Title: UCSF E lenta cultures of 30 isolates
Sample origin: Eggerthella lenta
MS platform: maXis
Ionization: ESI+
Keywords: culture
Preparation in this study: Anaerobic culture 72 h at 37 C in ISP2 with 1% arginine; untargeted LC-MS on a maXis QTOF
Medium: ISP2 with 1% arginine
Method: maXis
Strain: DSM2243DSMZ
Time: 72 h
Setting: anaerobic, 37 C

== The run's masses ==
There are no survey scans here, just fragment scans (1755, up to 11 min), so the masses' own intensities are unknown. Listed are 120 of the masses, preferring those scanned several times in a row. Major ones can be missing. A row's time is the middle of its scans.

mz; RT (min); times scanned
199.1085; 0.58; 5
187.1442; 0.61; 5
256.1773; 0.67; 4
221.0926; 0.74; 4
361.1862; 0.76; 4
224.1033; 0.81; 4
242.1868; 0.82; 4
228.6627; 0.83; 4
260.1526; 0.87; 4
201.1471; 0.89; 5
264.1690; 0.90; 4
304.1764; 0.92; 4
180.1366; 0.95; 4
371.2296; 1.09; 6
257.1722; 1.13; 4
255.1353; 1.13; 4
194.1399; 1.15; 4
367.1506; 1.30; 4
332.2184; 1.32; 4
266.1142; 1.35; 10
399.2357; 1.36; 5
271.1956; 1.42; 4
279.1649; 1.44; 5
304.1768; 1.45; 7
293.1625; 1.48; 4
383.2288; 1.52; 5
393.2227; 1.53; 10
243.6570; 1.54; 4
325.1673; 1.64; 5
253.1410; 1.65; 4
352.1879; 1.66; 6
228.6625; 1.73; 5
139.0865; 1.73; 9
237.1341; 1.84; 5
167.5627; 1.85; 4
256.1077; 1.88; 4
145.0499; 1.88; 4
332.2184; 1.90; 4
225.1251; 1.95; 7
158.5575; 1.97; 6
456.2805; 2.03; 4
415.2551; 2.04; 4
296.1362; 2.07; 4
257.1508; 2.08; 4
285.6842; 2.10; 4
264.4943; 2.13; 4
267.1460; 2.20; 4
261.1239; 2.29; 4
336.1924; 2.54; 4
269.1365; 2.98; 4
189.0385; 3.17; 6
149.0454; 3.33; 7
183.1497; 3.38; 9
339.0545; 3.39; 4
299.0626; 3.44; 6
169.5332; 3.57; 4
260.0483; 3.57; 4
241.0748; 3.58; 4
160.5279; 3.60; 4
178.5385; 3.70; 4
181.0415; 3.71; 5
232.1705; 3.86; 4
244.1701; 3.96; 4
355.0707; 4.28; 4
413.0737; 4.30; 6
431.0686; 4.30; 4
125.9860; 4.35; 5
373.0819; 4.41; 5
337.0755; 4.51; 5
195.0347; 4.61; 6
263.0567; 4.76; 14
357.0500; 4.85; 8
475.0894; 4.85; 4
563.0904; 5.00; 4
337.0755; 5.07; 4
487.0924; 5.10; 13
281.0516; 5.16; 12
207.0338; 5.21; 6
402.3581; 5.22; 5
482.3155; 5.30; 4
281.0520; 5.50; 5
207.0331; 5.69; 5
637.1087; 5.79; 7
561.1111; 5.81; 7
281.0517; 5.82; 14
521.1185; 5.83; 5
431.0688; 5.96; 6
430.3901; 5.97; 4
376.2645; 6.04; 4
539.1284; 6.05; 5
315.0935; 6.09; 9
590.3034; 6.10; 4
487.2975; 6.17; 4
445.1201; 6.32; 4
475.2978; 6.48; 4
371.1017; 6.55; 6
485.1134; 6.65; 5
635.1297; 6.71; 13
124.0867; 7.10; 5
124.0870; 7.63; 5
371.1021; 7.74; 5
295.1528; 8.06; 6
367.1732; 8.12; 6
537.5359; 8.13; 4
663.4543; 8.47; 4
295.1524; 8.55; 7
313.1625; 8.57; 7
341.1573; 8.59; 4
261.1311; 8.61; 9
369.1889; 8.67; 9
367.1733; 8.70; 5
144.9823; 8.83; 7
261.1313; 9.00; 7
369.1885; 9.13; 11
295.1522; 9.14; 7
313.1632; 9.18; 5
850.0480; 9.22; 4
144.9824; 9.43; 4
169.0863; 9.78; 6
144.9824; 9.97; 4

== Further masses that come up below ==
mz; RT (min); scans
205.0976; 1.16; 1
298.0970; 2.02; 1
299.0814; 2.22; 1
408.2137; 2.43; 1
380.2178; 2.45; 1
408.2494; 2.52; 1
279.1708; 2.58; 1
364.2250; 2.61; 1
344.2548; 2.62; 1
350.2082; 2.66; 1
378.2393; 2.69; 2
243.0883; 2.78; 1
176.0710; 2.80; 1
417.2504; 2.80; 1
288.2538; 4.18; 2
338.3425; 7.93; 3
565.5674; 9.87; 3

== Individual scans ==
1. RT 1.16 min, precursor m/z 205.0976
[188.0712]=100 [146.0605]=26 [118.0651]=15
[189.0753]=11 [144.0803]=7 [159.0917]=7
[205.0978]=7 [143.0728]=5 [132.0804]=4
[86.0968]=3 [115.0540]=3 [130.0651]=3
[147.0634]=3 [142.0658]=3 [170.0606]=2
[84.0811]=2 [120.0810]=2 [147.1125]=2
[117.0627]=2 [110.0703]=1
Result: Neutral formula C11H12N2O2 ([M+H]+); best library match Tryptophan, SMILES NC(Cc1c[nH]c2ccccc12)C(=O)O. The spectrum does not separate it from O=C(O)CNCc1c[nH]c2ccccc12. Compound class: Indoles and derivatives.
Assigned peaks: 115.0540 = C9H7+; 118.0651 = C8H8N+; 130.0651 = C9H8N+; 132.0804 = C9H10N+; 142.0658 = C10H8N+; 144.0803 = C10H10N+; 146.0605 = C9H8NO+; 159.0917 = C10H11N2+; 170.0606 = C11H8NO+; 188.0712 = C11H10NO2+; 205.0978 = C11H13N2O2+ (precursor)

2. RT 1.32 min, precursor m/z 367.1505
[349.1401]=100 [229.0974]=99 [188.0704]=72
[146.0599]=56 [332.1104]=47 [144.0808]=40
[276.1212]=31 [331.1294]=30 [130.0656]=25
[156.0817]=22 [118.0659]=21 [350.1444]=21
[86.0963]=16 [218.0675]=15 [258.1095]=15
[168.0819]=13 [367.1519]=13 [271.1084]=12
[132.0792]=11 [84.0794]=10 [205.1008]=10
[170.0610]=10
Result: [M+H]+ of C17H22N2O7; probably 1-beta-D-Glucopyranosyl-L-tryptophan, NC(Cc1cn(C2OC(CO)C(O)C(O)C2O)c2ccccc12)C(=O)O or a near isomer.
Assigned peaks: 86.0963 = C5H12N+; 118.0659 = C8H8N+; 130.0656 = C9H8N+; 144.0808 = C10H10N+; 146.0599 = C9H8NO+; 156.0817 = C11H10N+; 168.0819 = C12H10N+; 170.0610 = C11H8NO+; 188.0704 = C11H10NO2+; 205.1008 = C16H13+; 218.0675 = C8H12NO6+; 229.0974 = C13H13N2O2+; 258.1095 = C12H18O6+•; 271.1084 = C15H15N2O3+; 331.1294 = C17H19N2O5+; 349.1401 = C17H21N2O6+; 367.1519 = C17H23N2O7+ (precursor)

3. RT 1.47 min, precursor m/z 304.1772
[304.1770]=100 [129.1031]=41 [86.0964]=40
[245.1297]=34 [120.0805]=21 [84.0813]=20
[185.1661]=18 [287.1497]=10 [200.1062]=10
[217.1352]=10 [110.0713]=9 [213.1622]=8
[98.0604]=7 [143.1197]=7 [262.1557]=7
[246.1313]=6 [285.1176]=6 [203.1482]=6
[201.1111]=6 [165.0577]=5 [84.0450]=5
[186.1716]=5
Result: [M+H]+ of C15H21N5O2; a weak lead is N=C(N)NCCCC1NC(=O)C(Cc2ccccc2)NC1=O or something close to it. Class: Carboxylic acids and derivatives. This scan alone may not settle the call.
Assigned peaks: 84.0450 = C4H6NO+; 84.0813 = C5H10N+; 86.0964 = C5H12N+; 98.0604 = C5H8NO+; 110.0713 = C5H8N3+; 120.0805 = C8H10N+; 129.1031 = C6H13N2O+; 165.0577 = C12H7N+•; 217.1352 = C13H17N2O+; 245.1297 = C14H17N2O2+; 262.1557 = C14H20N3O2+; 287.1497 = C15H19N4O2+; 304.1770 = C15H22N5O2+ (precursor)

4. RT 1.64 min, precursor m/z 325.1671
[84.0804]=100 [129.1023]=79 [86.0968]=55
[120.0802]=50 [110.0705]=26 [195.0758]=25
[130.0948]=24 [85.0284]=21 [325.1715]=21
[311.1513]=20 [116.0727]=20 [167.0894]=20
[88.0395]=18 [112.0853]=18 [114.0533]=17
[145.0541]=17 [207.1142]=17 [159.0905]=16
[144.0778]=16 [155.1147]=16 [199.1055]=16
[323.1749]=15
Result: Tentatively Nitracrine, CN(C)CCCNc1c2ccccc2nc2cccc([N+](=O)[O-])c12 (C18H20N4O2, [M+H]+).
Assigned peaks: 84.0804 = C5H10N+; 85.0284 = C4H5O2+; 86.0968 = C5H12N+; 88.0395 = C3H6NO2+; 110.0705 = C5H8N3+; 120.0802 = C8H10N+; 129.1023 = C6H13N2O+; 144.0778 = C5H10N3O2+; 207.1142 = C11H15N2O2+; 311.1513 = C17H19N4O2+
Ranked candidates for C18H20N4O2 [M+H]+: Nitracrine, CN(C)CCCNc1c2ccccc2nc2cccc([N+](=O)[O-])c12: 57%; other: 43%

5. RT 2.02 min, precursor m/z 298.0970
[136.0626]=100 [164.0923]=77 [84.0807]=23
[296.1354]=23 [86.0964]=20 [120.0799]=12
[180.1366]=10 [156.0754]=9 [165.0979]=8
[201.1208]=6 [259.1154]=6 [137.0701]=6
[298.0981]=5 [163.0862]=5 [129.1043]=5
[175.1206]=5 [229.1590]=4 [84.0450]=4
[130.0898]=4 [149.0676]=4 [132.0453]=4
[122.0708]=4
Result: [M+H]+ of C11H15N5O3S; a weak lead is 5'-methylthioadenosine, CSCC1OC(n2cnc3c(N)ncnc32)C(O)C1O or something close to it. This scan alone may not settle the call.
Assigned peaks: 84.0450 = C4H6NO+; 84.0807 = C5H10N+; 86.0964 = C5H12N+; 136.0626 = C5H6N5+; 163.0862 = C9H11N2O+; 298.0981 = C11H16N5O3S+ (precursor)
Ranked candidates for C11H15N5O3S [M+H]+: 5'-methylthioadenosine, CSCC1OC(n2cnc3c(N)ncnc32)C(O)C1O: 20%; CSC1C(O)C(CO)OC1n1cnc2c(N)ncnc21: 5%; CC1(n2cnc3c(N)ncnc32)OC(CO)C(O)C1S: 3%; other: 72%

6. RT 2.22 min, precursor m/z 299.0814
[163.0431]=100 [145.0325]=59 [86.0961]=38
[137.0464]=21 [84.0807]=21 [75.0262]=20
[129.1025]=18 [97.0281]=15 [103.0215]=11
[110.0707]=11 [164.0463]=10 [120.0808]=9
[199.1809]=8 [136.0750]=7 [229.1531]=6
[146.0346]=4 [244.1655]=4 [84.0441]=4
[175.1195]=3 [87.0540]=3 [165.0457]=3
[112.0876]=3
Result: Likely 5'-Methylthioinosine, CSCC1OC(n2cnc3c(=O)[nH]cnc32)C(O)C1O (C11H14N4O4S, [M+H]+).
Assigned peaks: 75.0262 = C3H7S+; 84.0441 = C4H6NO+; 84.0807 = C5H10N+; 86.0961 = C5H12N+; 97.0281 = C5H5O2+; 103.0215 = C4H7OS+; 110.0707 = C5H8N3+; 120.0808 = C8H10N+; 136.0750 = C8H10NO+; 137.0464 = C5H5N4O+ (piece *n1cnc2c(=O)[nH]cnc21); 145.0325 = C6H9O2S+; 163.0431 = C6H11O3S+ (piece *C1OC(CSC)C(O)C1O)
Ranked candidates for C11H14N4O4S [M+H]+: 5'-Methylthioinosine, CSCC1OC(n2cnc3c(=O)[nH]cnc32)C(O)C1O: 75%; other: 25%

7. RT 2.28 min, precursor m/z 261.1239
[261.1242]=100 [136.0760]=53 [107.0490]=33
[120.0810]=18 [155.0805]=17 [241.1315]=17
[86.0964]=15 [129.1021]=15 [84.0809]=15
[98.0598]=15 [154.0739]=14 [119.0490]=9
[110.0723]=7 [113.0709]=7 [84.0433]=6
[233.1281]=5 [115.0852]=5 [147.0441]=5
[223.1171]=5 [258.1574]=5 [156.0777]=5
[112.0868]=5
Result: [M+H]+ of C14H16N2O3; probably cyclo(tyrosyl-prolyl), O=C1NC(Cc2ccc(O)cc2)C(=O)N2CCCC12 or a near isomer. Class: Carboxylic acids and derivatives.
Assigned peaks: 84.0809 = C5H10N+; 86.0964 = C5H12N+; 98.0598 = C5H8NO+; 107.0490 = C7H7O+; 113.0709 = C5H9N2O+; 119.0490 = C8H7O+; 120.0810 = C8H10N+; 129.1021 = C6H13N2O+; 136.0760 = C8H10NO+; 147.0441 = C9H7O2+; 154.0739 = C7H10N2O2+•; 233.1281 = C13H17N2O2+; 261.1242 = C14H17N2O3+ (precursor)

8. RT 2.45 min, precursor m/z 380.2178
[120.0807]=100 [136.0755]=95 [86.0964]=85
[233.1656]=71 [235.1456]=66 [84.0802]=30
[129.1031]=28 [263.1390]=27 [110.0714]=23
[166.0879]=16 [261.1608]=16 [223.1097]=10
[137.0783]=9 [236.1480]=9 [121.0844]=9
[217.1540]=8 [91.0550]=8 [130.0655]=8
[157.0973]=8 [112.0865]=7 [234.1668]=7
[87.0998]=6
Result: [M+H]+ of C19H29N3O5; a weak lead is Leu-Phe-Thr, CC(C)CC(N)C(=O)NC(Cc1ccccc1)C(=O)NC(C(=O)O)C(C)O or something close to it.
Assigned peaks: 84.0802 = C5H10N+; 86.0964 = C5H12N+; 91.0550 = C7H7+; 110.0714 = C5H8N3+; 112.0865 = C5H10N3+; 120.0807 = C8H10N+; 129.1031 = C6H13N2O+; 130.0655 = C9H8N+; 136.0755 = C8H10NO+; 157.0973 = C7H13N2O2+; 217.1540 = C10H21N2O3+; 233.1656 = C14H21N2O+; 235.1456 = C13H19N2O2+; 261.1608 = C15H21N2O2+; 263.1390 = C14H19N2O3+
Ranked candidates for C19H29N3O5 [M+H]+: Leu-Phe-Thr, CC(C)CC(N)C(=O)NC(Cc1ccccc1)C(=O)NC(C(=O)O)C(C)O: 10%; other: 90%

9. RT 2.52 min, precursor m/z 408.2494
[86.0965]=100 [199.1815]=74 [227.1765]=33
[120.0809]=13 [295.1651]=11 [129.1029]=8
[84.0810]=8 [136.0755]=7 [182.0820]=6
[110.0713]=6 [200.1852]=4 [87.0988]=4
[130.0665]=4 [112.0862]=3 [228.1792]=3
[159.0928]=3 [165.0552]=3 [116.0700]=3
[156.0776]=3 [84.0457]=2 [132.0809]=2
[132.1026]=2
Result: [M+H]+ of C21H33N3O5; probably Leu-Leu-Tyr, CC(C)CC(N)C(=O)NC(CC(C)C)C(=O)NC(Cc1ccc(O)cc1)C(=O)O or a near isomer. Class: Polypeptides.
Assigned peaks: 84.0810 = C5H10N+; 86.0965 = C5H12N+; 110.0713 = C5H8N3+; 120.0809 = C8H10N+; 129.1029 = C6H13N2O+; 136.0755 = C8H10NO+; 182.0820 = C9H12NO3+; 199.1815 = C11H23N2O+; 227.1765 = C12H23N2O2+; 295.1651 = C15H23N2O4+
Ranked candidates for C21H33N3O5 [M+H]+: Leu-Leu-Tyr, CC(C)CC(N)C(=O)NC(CC(C)C)C(=O)NC(Cc1ccc(O)cc1)C(=O)O: 7%; Leu-Ile-Tyr, CCC(C)C(NC(=O)C(N)CC(C)C)C(=O)NC(Cc1ccc(O)cc1)C(=O)O: 5%; Ile-Leu-Tyr, CCC(C)C(N)C(=O)NC(CC(C)C)C(=O)NC(Cc1ccc(O)cc1)C(=O)O: 3%; other: 85%

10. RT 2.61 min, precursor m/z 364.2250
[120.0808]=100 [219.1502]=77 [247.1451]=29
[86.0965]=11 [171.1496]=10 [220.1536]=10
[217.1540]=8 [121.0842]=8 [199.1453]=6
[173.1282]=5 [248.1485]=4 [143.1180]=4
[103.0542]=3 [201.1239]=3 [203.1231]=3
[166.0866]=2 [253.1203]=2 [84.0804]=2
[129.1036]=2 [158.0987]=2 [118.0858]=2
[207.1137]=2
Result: [M+H]+ of C19H29N3O4; a weak lead is Val-Phe-Val, CC(C)C(N)C(=O)NC(Cc1ccccc1)C(=O)NC(C(=O)O)C(C)C or something close to it. Class: Polypeptides.
Assigned peaks: 86.0965 = C5H12N+; 120.0808 = C8H10N+; 171.1496 = C9H19N2O+; 173.1282 = C8H17N2O2+; 199.1453 = C10H19N2O2+; 217.1540 = C10H21N2O3+; 219.1502 = C13H19N2O+; 247.1451 = C14H19N2O2+

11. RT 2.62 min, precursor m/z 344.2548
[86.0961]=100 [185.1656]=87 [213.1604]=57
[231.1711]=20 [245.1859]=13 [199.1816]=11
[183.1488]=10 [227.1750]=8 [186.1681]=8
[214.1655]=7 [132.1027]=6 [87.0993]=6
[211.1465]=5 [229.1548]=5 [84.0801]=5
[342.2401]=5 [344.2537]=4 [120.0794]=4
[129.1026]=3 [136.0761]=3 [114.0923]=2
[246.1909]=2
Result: [M+H]+ of C17H33N3O4; a weak lead is Val-Leu-Ile, CCC(C)C(NC(=O)C(CC(C)C)NC(=O)C(N)C(C)C)C(=O)O or something close to it. Class: Polypeptides.
Assigned peaks: 84.0801 = C5H10N+; 86.0961 = C5H12N+; 132.1027 = C6H14NO2+; 183.1488 = C10H19N2O+; 185.1656 = C10H21N2O+; 199.1816 = C11H23N2O+; 213.1604 = C11H21N2O2+; 227.1750 = C12H23N2O2+; 229.1548 = C11H21N2O3+; 231.1711 = C11H23N2O3+; 245.1859 = C12H25N2O3+; 344.2537 = C17H34N3O4+ (precursor)

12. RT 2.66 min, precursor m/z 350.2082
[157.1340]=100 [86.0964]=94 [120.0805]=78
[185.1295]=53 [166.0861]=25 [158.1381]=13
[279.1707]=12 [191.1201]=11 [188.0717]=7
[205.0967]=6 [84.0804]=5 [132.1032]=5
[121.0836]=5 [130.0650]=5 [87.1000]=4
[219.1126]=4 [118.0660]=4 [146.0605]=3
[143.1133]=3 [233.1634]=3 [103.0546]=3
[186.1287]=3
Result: [M+H]+ of C18H27N3O4; a weak lead is Ala-Leu-Phe, CC(C)CC(NC(=O)C(C)N)C(=O)NC(Cc1ccccc1)C(=O)O or something close to it. Class: Polypeptides.
Assigned peaks: 84.0804 = C5H10N+; 86.0964 = C5H12N+; 120.0805 = C8H10N+; 130.0650 = C9H8N+; 157.1340 = C8H17N2O+; 166.0861 = C9H12NO2+; 185.1295 = C9H17N2O2+; 188.0717 = C11H10NO2+; 205.0967 = C11H13N2O2+; 219.1126 = C12H15N2O2+; 279.1707 = C15H23N2O3+
Ranked candidates for C18H27N3O4 [M+H]+: Ala-Leu-Phe, CC(C)CC(NC(=O)C(C)N)C(=O)NC(Cc1ccccc1)C(=O)O: 40%; Ala-Ile-Phe, CCC(C)C(NC(=O)C(C)N)C(=O)NC(Cc1ccccc1)C(=O)O: 4%; Ala-Phe-Leu, CC(C)CC(NC(=O)C(Cc1ccccc1)NC(=O)C(C)N)C(=O)O: 3%; other: 53%

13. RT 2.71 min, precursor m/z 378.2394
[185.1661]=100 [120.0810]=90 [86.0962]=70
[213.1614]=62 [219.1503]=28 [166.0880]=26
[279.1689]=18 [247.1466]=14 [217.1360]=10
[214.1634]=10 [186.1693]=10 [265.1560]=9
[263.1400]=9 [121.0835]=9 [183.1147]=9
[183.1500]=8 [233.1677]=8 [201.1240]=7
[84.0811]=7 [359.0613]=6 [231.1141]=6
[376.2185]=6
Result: [M+H]+ of C20H31N3O4; a weak lead is Val-Leu-Phe, CC(C)CC(NC(=O)C(N)C(C)C)C(=O)NC(Cc1ccccc1)C(=O)O or something close to it.
Assigned peaks: 84.0811 = C5H10N+; 86.0962 = C5H12N+; 120.0810 = C8H10N+; 183.1500 = C10H19N2O+; 185.1661 = C10H21N2O+; 201.1240 = C9H17N2O3+; 213.1614 = C11H21N2O2+; 219.1503 = C13H19N2O+; 231.1141 = C13H15N2O2+; 263.1400 = C14H19N2O3+; 265.1560 = C14H21N2O3+

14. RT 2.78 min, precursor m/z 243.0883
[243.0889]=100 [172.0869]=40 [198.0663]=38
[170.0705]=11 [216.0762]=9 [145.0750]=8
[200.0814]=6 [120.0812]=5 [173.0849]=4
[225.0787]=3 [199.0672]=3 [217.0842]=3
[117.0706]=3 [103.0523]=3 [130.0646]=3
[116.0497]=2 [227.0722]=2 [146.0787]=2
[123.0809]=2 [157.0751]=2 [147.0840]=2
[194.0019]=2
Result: [M+H]+ of C12H10N4O2. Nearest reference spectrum lumichrome, Cc1cc2nc3[nH]c(=O)[nH]c(=O)c3nc2cc1C; the fit is partial, so an isomer is as likely. Compound class: Organoheterocyclic compounds > Pteridines and derivatives.
Assigned peaks: 130.0646 = C9H8N+; 170.0705 = C10H8N3+; 172.0869 = C10H10N3+; 198.0663 = C11H8N3O+; 200.0814 = C11H10N3O+; 216.0762 = C11H10N3O2+; 243.0889 = C12H11N4O2+ (precursor)

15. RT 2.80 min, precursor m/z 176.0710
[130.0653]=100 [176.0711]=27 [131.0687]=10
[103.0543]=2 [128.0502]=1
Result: Likely Indole-3-acetic acid, O=C(O)Cc1c[nH]c2ccccc12 (C10H9NO2, [M+H]+). Class: Indoles and derivatives.
Assigned peaks: 130.0653 = C9H8N+ indolylmethyl (quinolinium); 176.0711 = C10H10NO2+ (precursor)
Ranked candidates for C10H9NO2 [M+H]+: Indole-3-acetic acid, O=C(O)Cc1c[nH]c2ccccc12: 71%; other: 29%

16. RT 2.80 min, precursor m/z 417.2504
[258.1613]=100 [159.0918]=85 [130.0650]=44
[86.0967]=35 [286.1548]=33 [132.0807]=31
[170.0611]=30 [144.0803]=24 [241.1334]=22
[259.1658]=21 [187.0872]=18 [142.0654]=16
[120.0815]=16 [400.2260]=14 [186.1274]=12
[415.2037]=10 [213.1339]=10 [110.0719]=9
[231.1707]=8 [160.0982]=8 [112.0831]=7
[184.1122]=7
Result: [M+H]+ of C22H32N4O4; a weak lead is CCC(C)C(NC(=O)C(NC(=O)C(N)Cc1c[nH]c2ccccc12)C(C)C)C(=O)O or something close to it.
Assigned peaks: 86.0967 = C5H12N+; 110.0719 = C5H8N3+; 120.0815 = C8H10N+; 130.0650 = C9H8N+; 132.0807 = C9H10N+; 142.0654 = C10H8N+; 144.0803 = C10H10N+; 159.0918 = C10H11N2+; 170.0611 = C11H8NO+; 184.1122 = C13H14N+; 186.1274 = C13H16N+; 187.0872 = C11H11N2O+; 213.1339 = C9H17N4O2+; 231.1707 = C11H23N2O3+; 241.1334 = C15H17N2O+; 258.1613 = C15H20N3O+; 286.1548 = C16H20N3O2+; 400.2260 = C22H30N3O4+
Ranked candidates for C22H32N4O4 [M+H]+: CCC(C)C(NC(=O)C(NC(=O)C(N)Cc1c[nH]c2ccccc12)C(C)C)C(=O)O: 37%; CC(C)CC(NC(=O)C(NC(=O)C(N)Cc1c[nH]c2ccccc12)C(C)C)C(=O)O: 17%; other: 46%

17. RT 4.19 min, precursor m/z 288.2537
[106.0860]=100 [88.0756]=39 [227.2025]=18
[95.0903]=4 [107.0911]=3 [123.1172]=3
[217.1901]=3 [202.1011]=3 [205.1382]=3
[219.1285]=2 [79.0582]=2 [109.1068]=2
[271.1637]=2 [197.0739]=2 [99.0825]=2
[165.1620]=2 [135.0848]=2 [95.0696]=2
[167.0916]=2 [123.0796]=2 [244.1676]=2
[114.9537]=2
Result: [M+H]+ of C16H33NO3; a weak lead is Lauryl diethanolamide, CCCCCCCCCCCC(=O)N(CCO)CCO or something close to it. This scan alone may not settle the call.
Assigned peaks: 88.0756 = C4H10NO+; 106.0860 = C4H12NO2+

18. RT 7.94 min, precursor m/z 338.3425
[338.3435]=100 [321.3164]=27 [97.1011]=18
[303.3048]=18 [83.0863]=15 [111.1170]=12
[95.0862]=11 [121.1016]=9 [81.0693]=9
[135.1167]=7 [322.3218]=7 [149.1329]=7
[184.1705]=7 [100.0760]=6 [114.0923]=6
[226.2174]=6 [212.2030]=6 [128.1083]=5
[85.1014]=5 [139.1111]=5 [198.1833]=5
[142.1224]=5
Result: [M+H]+ of FA 22:1 amide, C22H43NO; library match, given at the level the spectrum supports. Class: fatty acid amide.
Assigned peaks: 81.0693 = C6H9+; 83.0863 = C6H11+; 85.1014 = C6H13+; 95.0862 = C7H11+; 97.1011 = C7H13+; 100.0760 = C5H10NO+; 111.1170 = C8H15+; 114.0923 = C6H12NO+; 121.1016 = C9H13+; 135.1167 = C10H15+; 139.1111 = C9H15O+; 142.1224 = C8H16NO+; 149.1329 = C11H17+; 184.1705 = C11H22NO+; 226.2174 = C14H28NO+; 303.3048 = C22H39+; 321.3164 = C22H41O+; 338.3435 = C22H44NO+ (precursor)

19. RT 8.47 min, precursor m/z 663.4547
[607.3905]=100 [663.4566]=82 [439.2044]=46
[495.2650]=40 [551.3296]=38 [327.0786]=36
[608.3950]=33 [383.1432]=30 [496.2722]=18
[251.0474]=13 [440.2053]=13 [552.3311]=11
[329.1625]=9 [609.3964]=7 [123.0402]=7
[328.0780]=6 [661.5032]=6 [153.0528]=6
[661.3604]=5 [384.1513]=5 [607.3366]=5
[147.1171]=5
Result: Tentative: Tris(2,4-di-tert-butylphenyl)phosphate (C42H63O4P, [M+H]+), CC(C)(C)c1ccc(OP(=O)(Oc2ccc(C(C)(C)C)cc2C(C)(C)C)Oc2ccc(C(C)(C)C)cc2C(C)(C)C)c(C(C)(C)C)c1, or a close isomer. Belongs to Organic acids and derivatives / Organic phosphoric acids and derivatives.
Assigned peaks: 327.0786 = C18H16O4P+; 383.1432 = C22H24O4P+; 439.2044 = C26H32O4P+; 495.2650 = C30H40O4P+; 496.2722 = C30H41O4P+•; 551.3296 = C34H48O4P+; 607.3905 = C38H56O4P+; 663.4566 = C42H64O4P+ (precursor)

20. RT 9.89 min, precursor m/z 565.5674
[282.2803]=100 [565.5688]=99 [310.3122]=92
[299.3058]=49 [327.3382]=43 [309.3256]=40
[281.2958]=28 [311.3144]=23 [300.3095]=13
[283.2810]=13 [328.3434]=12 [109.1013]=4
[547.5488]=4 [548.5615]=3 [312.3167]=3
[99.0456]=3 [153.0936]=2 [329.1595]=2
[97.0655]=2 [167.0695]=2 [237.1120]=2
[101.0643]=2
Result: [M+H]+ of C36H72N2O2; probably N-[2-(hexadecanoylamino)ethyl]octadecanamide, CCCCCCCCCCCCCCCCCC(=O)NCCNC(=O)CCCCCCCCCCCCCCC or a near isomer.
Assigned peaks: 281.2958 = C18H37N2+; 282.2803 = C18H36NO+; 299.3058 = C18H39N2O+; 309.3256 = C20H41N2+; 310.3122 = C20H40NO+; 327.3382 = C20H43N2O+; 565.5688 = C36H73N2O2+ (precursor)

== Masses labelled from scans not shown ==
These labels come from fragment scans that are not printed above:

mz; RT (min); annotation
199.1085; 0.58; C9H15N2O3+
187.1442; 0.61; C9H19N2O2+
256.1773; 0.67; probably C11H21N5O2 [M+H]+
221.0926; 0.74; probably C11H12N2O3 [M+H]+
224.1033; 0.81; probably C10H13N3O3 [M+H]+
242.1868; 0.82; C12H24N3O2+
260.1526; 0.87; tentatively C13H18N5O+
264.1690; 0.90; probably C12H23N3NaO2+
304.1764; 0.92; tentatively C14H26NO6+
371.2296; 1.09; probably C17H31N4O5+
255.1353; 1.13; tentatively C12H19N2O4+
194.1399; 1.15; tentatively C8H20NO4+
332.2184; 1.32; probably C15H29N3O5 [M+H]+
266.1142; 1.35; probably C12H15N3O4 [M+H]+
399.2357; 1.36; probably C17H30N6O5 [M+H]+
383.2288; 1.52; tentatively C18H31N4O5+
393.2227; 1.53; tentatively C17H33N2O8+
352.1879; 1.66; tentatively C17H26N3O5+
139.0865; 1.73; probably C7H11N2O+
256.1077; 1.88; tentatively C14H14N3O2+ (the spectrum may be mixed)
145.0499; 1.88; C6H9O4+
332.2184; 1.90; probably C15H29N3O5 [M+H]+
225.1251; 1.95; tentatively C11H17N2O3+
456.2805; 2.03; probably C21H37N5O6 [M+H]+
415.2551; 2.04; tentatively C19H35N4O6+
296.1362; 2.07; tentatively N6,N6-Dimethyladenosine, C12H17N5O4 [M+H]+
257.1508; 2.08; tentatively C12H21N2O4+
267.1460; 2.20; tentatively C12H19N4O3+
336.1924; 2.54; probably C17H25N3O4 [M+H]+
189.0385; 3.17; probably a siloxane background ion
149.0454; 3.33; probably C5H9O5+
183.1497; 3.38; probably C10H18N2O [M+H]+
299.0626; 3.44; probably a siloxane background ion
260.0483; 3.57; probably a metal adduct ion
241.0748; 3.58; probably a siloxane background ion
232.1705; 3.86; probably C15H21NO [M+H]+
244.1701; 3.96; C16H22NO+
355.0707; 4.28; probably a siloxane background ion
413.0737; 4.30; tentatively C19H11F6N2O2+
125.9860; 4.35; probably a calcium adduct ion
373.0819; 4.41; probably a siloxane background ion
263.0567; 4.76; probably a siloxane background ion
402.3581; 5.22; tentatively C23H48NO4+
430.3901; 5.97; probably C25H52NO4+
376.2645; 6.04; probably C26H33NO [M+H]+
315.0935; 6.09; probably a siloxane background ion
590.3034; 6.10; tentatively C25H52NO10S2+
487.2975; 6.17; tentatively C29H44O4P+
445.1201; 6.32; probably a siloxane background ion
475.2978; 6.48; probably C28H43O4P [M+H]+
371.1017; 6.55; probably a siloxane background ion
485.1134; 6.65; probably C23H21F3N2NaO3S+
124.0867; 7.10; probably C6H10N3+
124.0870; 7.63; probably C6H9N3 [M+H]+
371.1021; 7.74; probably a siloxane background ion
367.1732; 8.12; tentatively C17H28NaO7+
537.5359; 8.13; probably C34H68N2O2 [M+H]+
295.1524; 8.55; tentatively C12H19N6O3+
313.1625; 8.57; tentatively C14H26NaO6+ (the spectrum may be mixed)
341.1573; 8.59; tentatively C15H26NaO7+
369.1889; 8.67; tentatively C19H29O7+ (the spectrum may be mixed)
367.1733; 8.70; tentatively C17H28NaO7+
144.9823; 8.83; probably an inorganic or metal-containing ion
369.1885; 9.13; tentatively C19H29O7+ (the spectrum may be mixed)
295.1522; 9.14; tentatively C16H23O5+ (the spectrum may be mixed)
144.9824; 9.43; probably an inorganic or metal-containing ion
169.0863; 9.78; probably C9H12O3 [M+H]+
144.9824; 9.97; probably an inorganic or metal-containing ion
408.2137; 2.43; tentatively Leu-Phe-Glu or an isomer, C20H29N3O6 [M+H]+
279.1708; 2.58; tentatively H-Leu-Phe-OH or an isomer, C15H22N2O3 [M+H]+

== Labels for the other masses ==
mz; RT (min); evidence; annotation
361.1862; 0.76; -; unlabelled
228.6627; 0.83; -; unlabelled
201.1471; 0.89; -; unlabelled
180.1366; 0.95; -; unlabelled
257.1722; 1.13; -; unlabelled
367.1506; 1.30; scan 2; likely 1-beta-D-Glucopyranosyl-L-tryptophan or an isomer, C17H22N2O7 [M+H]+
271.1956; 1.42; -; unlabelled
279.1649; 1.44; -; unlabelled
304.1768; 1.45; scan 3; tentatively N=C(N)NCCCC1NC(=O)C(Cc2ccccc2)NC1=O or an isomer, C15H21N5O2 [M+H]+
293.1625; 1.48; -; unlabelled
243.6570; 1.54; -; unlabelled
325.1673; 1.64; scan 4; tentatively Nitracrine, C18H20N4O2 [M+H]+
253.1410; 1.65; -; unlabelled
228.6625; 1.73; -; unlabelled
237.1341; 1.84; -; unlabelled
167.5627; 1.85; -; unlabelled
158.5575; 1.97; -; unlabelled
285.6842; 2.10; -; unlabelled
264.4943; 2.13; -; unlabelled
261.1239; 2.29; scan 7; likely cyclo(tyrosyl-prolyl) or an isomer, C14H16N2O3 [M+H]+
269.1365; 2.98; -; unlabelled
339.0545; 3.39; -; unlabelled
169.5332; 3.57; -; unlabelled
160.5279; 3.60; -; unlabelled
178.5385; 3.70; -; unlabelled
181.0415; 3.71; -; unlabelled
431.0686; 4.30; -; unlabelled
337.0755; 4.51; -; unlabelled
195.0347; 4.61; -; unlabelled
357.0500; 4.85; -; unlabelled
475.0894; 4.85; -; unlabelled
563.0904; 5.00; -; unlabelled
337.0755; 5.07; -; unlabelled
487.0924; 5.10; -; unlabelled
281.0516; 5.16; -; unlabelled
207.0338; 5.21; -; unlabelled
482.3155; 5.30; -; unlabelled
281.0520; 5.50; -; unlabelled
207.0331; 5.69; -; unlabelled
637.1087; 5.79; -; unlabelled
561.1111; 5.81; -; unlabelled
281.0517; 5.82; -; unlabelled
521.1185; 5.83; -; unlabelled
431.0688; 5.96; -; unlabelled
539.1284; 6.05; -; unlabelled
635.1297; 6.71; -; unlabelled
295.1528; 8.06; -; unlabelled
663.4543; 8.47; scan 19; tentatively Tris(2,4-di-tert-butylphenyl)phosphate or an isomer, C42H63O4P [M+H]+, usually a lab contaminant
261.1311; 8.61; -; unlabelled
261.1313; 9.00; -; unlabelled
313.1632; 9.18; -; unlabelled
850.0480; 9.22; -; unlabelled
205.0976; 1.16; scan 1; putatively Tryptophan or an isomer, C11H12N2O2 [M+H]+
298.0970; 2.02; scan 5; tentatively 5'-methylthioadenosine or an isomer, C11H15N5O3S [M+H]+
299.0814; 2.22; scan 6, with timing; likely 5'-Methylthioinosine, C11H14N4O4S [M+H]+, though it may just be [M+K]+ of the molecule that gives 261.1239 (likely cyclo(tyrosyl-prolyl) or an isomer)
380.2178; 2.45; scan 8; tentatively Leu-Phe-Thr or an isomer, C19H29N3O5 [M+H]+
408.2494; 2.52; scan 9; likely Leu-Leu-Tyr or an isomer, C21H33N3O5 [M+H]+
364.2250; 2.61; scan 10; tentatively Val-Phe-Val or an isomer, C19H29N3O4 [M+H]+
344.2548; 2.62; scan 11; tentatively Val-Leu-Ile or an isomer, C17H33N3O4 [M+H]+
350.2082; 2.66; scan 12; tentatively Ala-Leu-Phe or an isomer, C18H27N3O4 [M+H]+
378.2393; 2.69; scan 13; tentatively Val-Leu-Phe or an isomer, C20H31N3O4 [M+H]+
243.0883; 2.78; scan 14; tentatively lumichrome or an isomer, C12H10N4O2 [M+H]+
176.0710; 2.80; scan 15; likely Indole-3-acetic acid, C10H9NO2 [M+H]+
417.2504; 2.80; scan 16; tentatively CCC(C)C(NC(=O)C(NC(=O)C(N)Cc1c[nH]c2ccccc12)C(C)C)C(=O)O or an isomer, C22H32N4O4 [M+H]+
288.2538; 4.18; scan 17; tentatively Lauryl diethanolamide or an isomer, C16H33NO3 [M+H]+, usually a lab contaminant
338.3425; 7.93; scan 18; putatively FA 22:1 amide, C22H43NO [M+H]+, usually a lab contaminant
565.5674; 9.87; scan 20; likely N-[2-(hexadecanoylamino)ethyl]octadecanamide or an isomer, C36H72N2O2 [M+H]+, usually a lab contaminant

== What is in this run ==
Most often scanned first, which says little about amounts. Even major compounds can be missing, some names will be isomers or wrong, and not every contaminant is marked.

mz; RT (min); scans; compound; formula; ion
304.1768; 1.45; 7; tentatively N=C(N)NCCCC1NC(=O)C(Cc2ccccc2)NC1=O or an isomer; C15H21N5O2; [M+H]+
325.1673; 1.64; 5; tentatively Nitracrine; C18H20N4O2; [M+H]+
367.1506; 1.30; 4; likely 1-beta-D-Glucopyranosyl-L-tryptophan or an isomer; C17H22N2O7; [M+H]+
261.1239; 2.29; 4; likely cyclo(tyrosyl-prolyl) or an isomer; C14H16N2O3; [M+H]+
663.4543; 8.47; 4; tentatively Tris(2,4-di-tert-butylphenyl)phosphate or an isomer, usually a lab contaminant; C42H63O4P; [M+H]+
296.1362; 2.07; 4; tentatively N6,N6-Dimethyladenosine; C12H17N5O4; [M+H]+
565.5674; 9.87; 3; likely N-[2-(hexadecanoylamino)ethyl]octadecanamide or an isomer, usually a lab contaminant; C36H72N2O2; [M+H]+
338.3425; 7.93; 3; putatively FA 22:1 amide, usually a lab contaminant; C22H43NO; [M+H]+
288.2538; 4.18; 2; tentatively Lauryl diethanolamide or an isomer, usually a lab contaminant; C16H33NO3; [M+H]+
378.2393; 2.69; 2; tentatively Val-Leu-Phe or an isomer; C20H31N3O4; [M+H]+
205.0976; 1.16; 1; putatively Tryptophan or an isomer; C11H12N2O2; [M+H]+
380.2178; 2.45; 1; tentatively Leu-Phe-Thr or an isomer; C19H29N3O5; [M+H]+
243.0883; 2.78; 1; tentatively lumichrome or an isomer; C12H10N4O2; [M+H]+
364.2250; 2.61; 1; tentatively Val-Phe-Val or an isomer; C19H29N3O4; [M+H]+
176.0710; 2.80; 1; likely Indole-3-acetic acid; C10H9NO2; [M+H]+
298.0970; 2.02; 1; tentatively 5'-methylthioadenosine or an isomer; C11H15N5O3S; [M+H]+
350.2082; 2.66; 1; tentatively Ala-Leu-Phe or an isomer; C18H27N3O4; [M+H]+
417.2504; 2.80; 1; tentatively CCC(C)C(NC(=O)C(NC(=O)C(N)Cc1c[nH]c2ccccc12)C(C)C)C(=O)O or an isomer; C22H32N4O4; [M+H]+
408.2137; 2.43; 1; tentatively Leu-Phe-Glu or an isomer; C20H29N3O6; [M+H]+
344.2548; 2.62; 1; tentatively Val-Leu-Ile or an isomer; C17H33N3O4; [M+H]+
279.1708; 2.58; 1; tentatively H-Leu-Phe-OH or an isomer; C15H22N2O3; [M+H]+
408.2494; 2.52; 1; likely Leu-Leu-Tyr or an isomer; C21H33N3O5; [M+H]+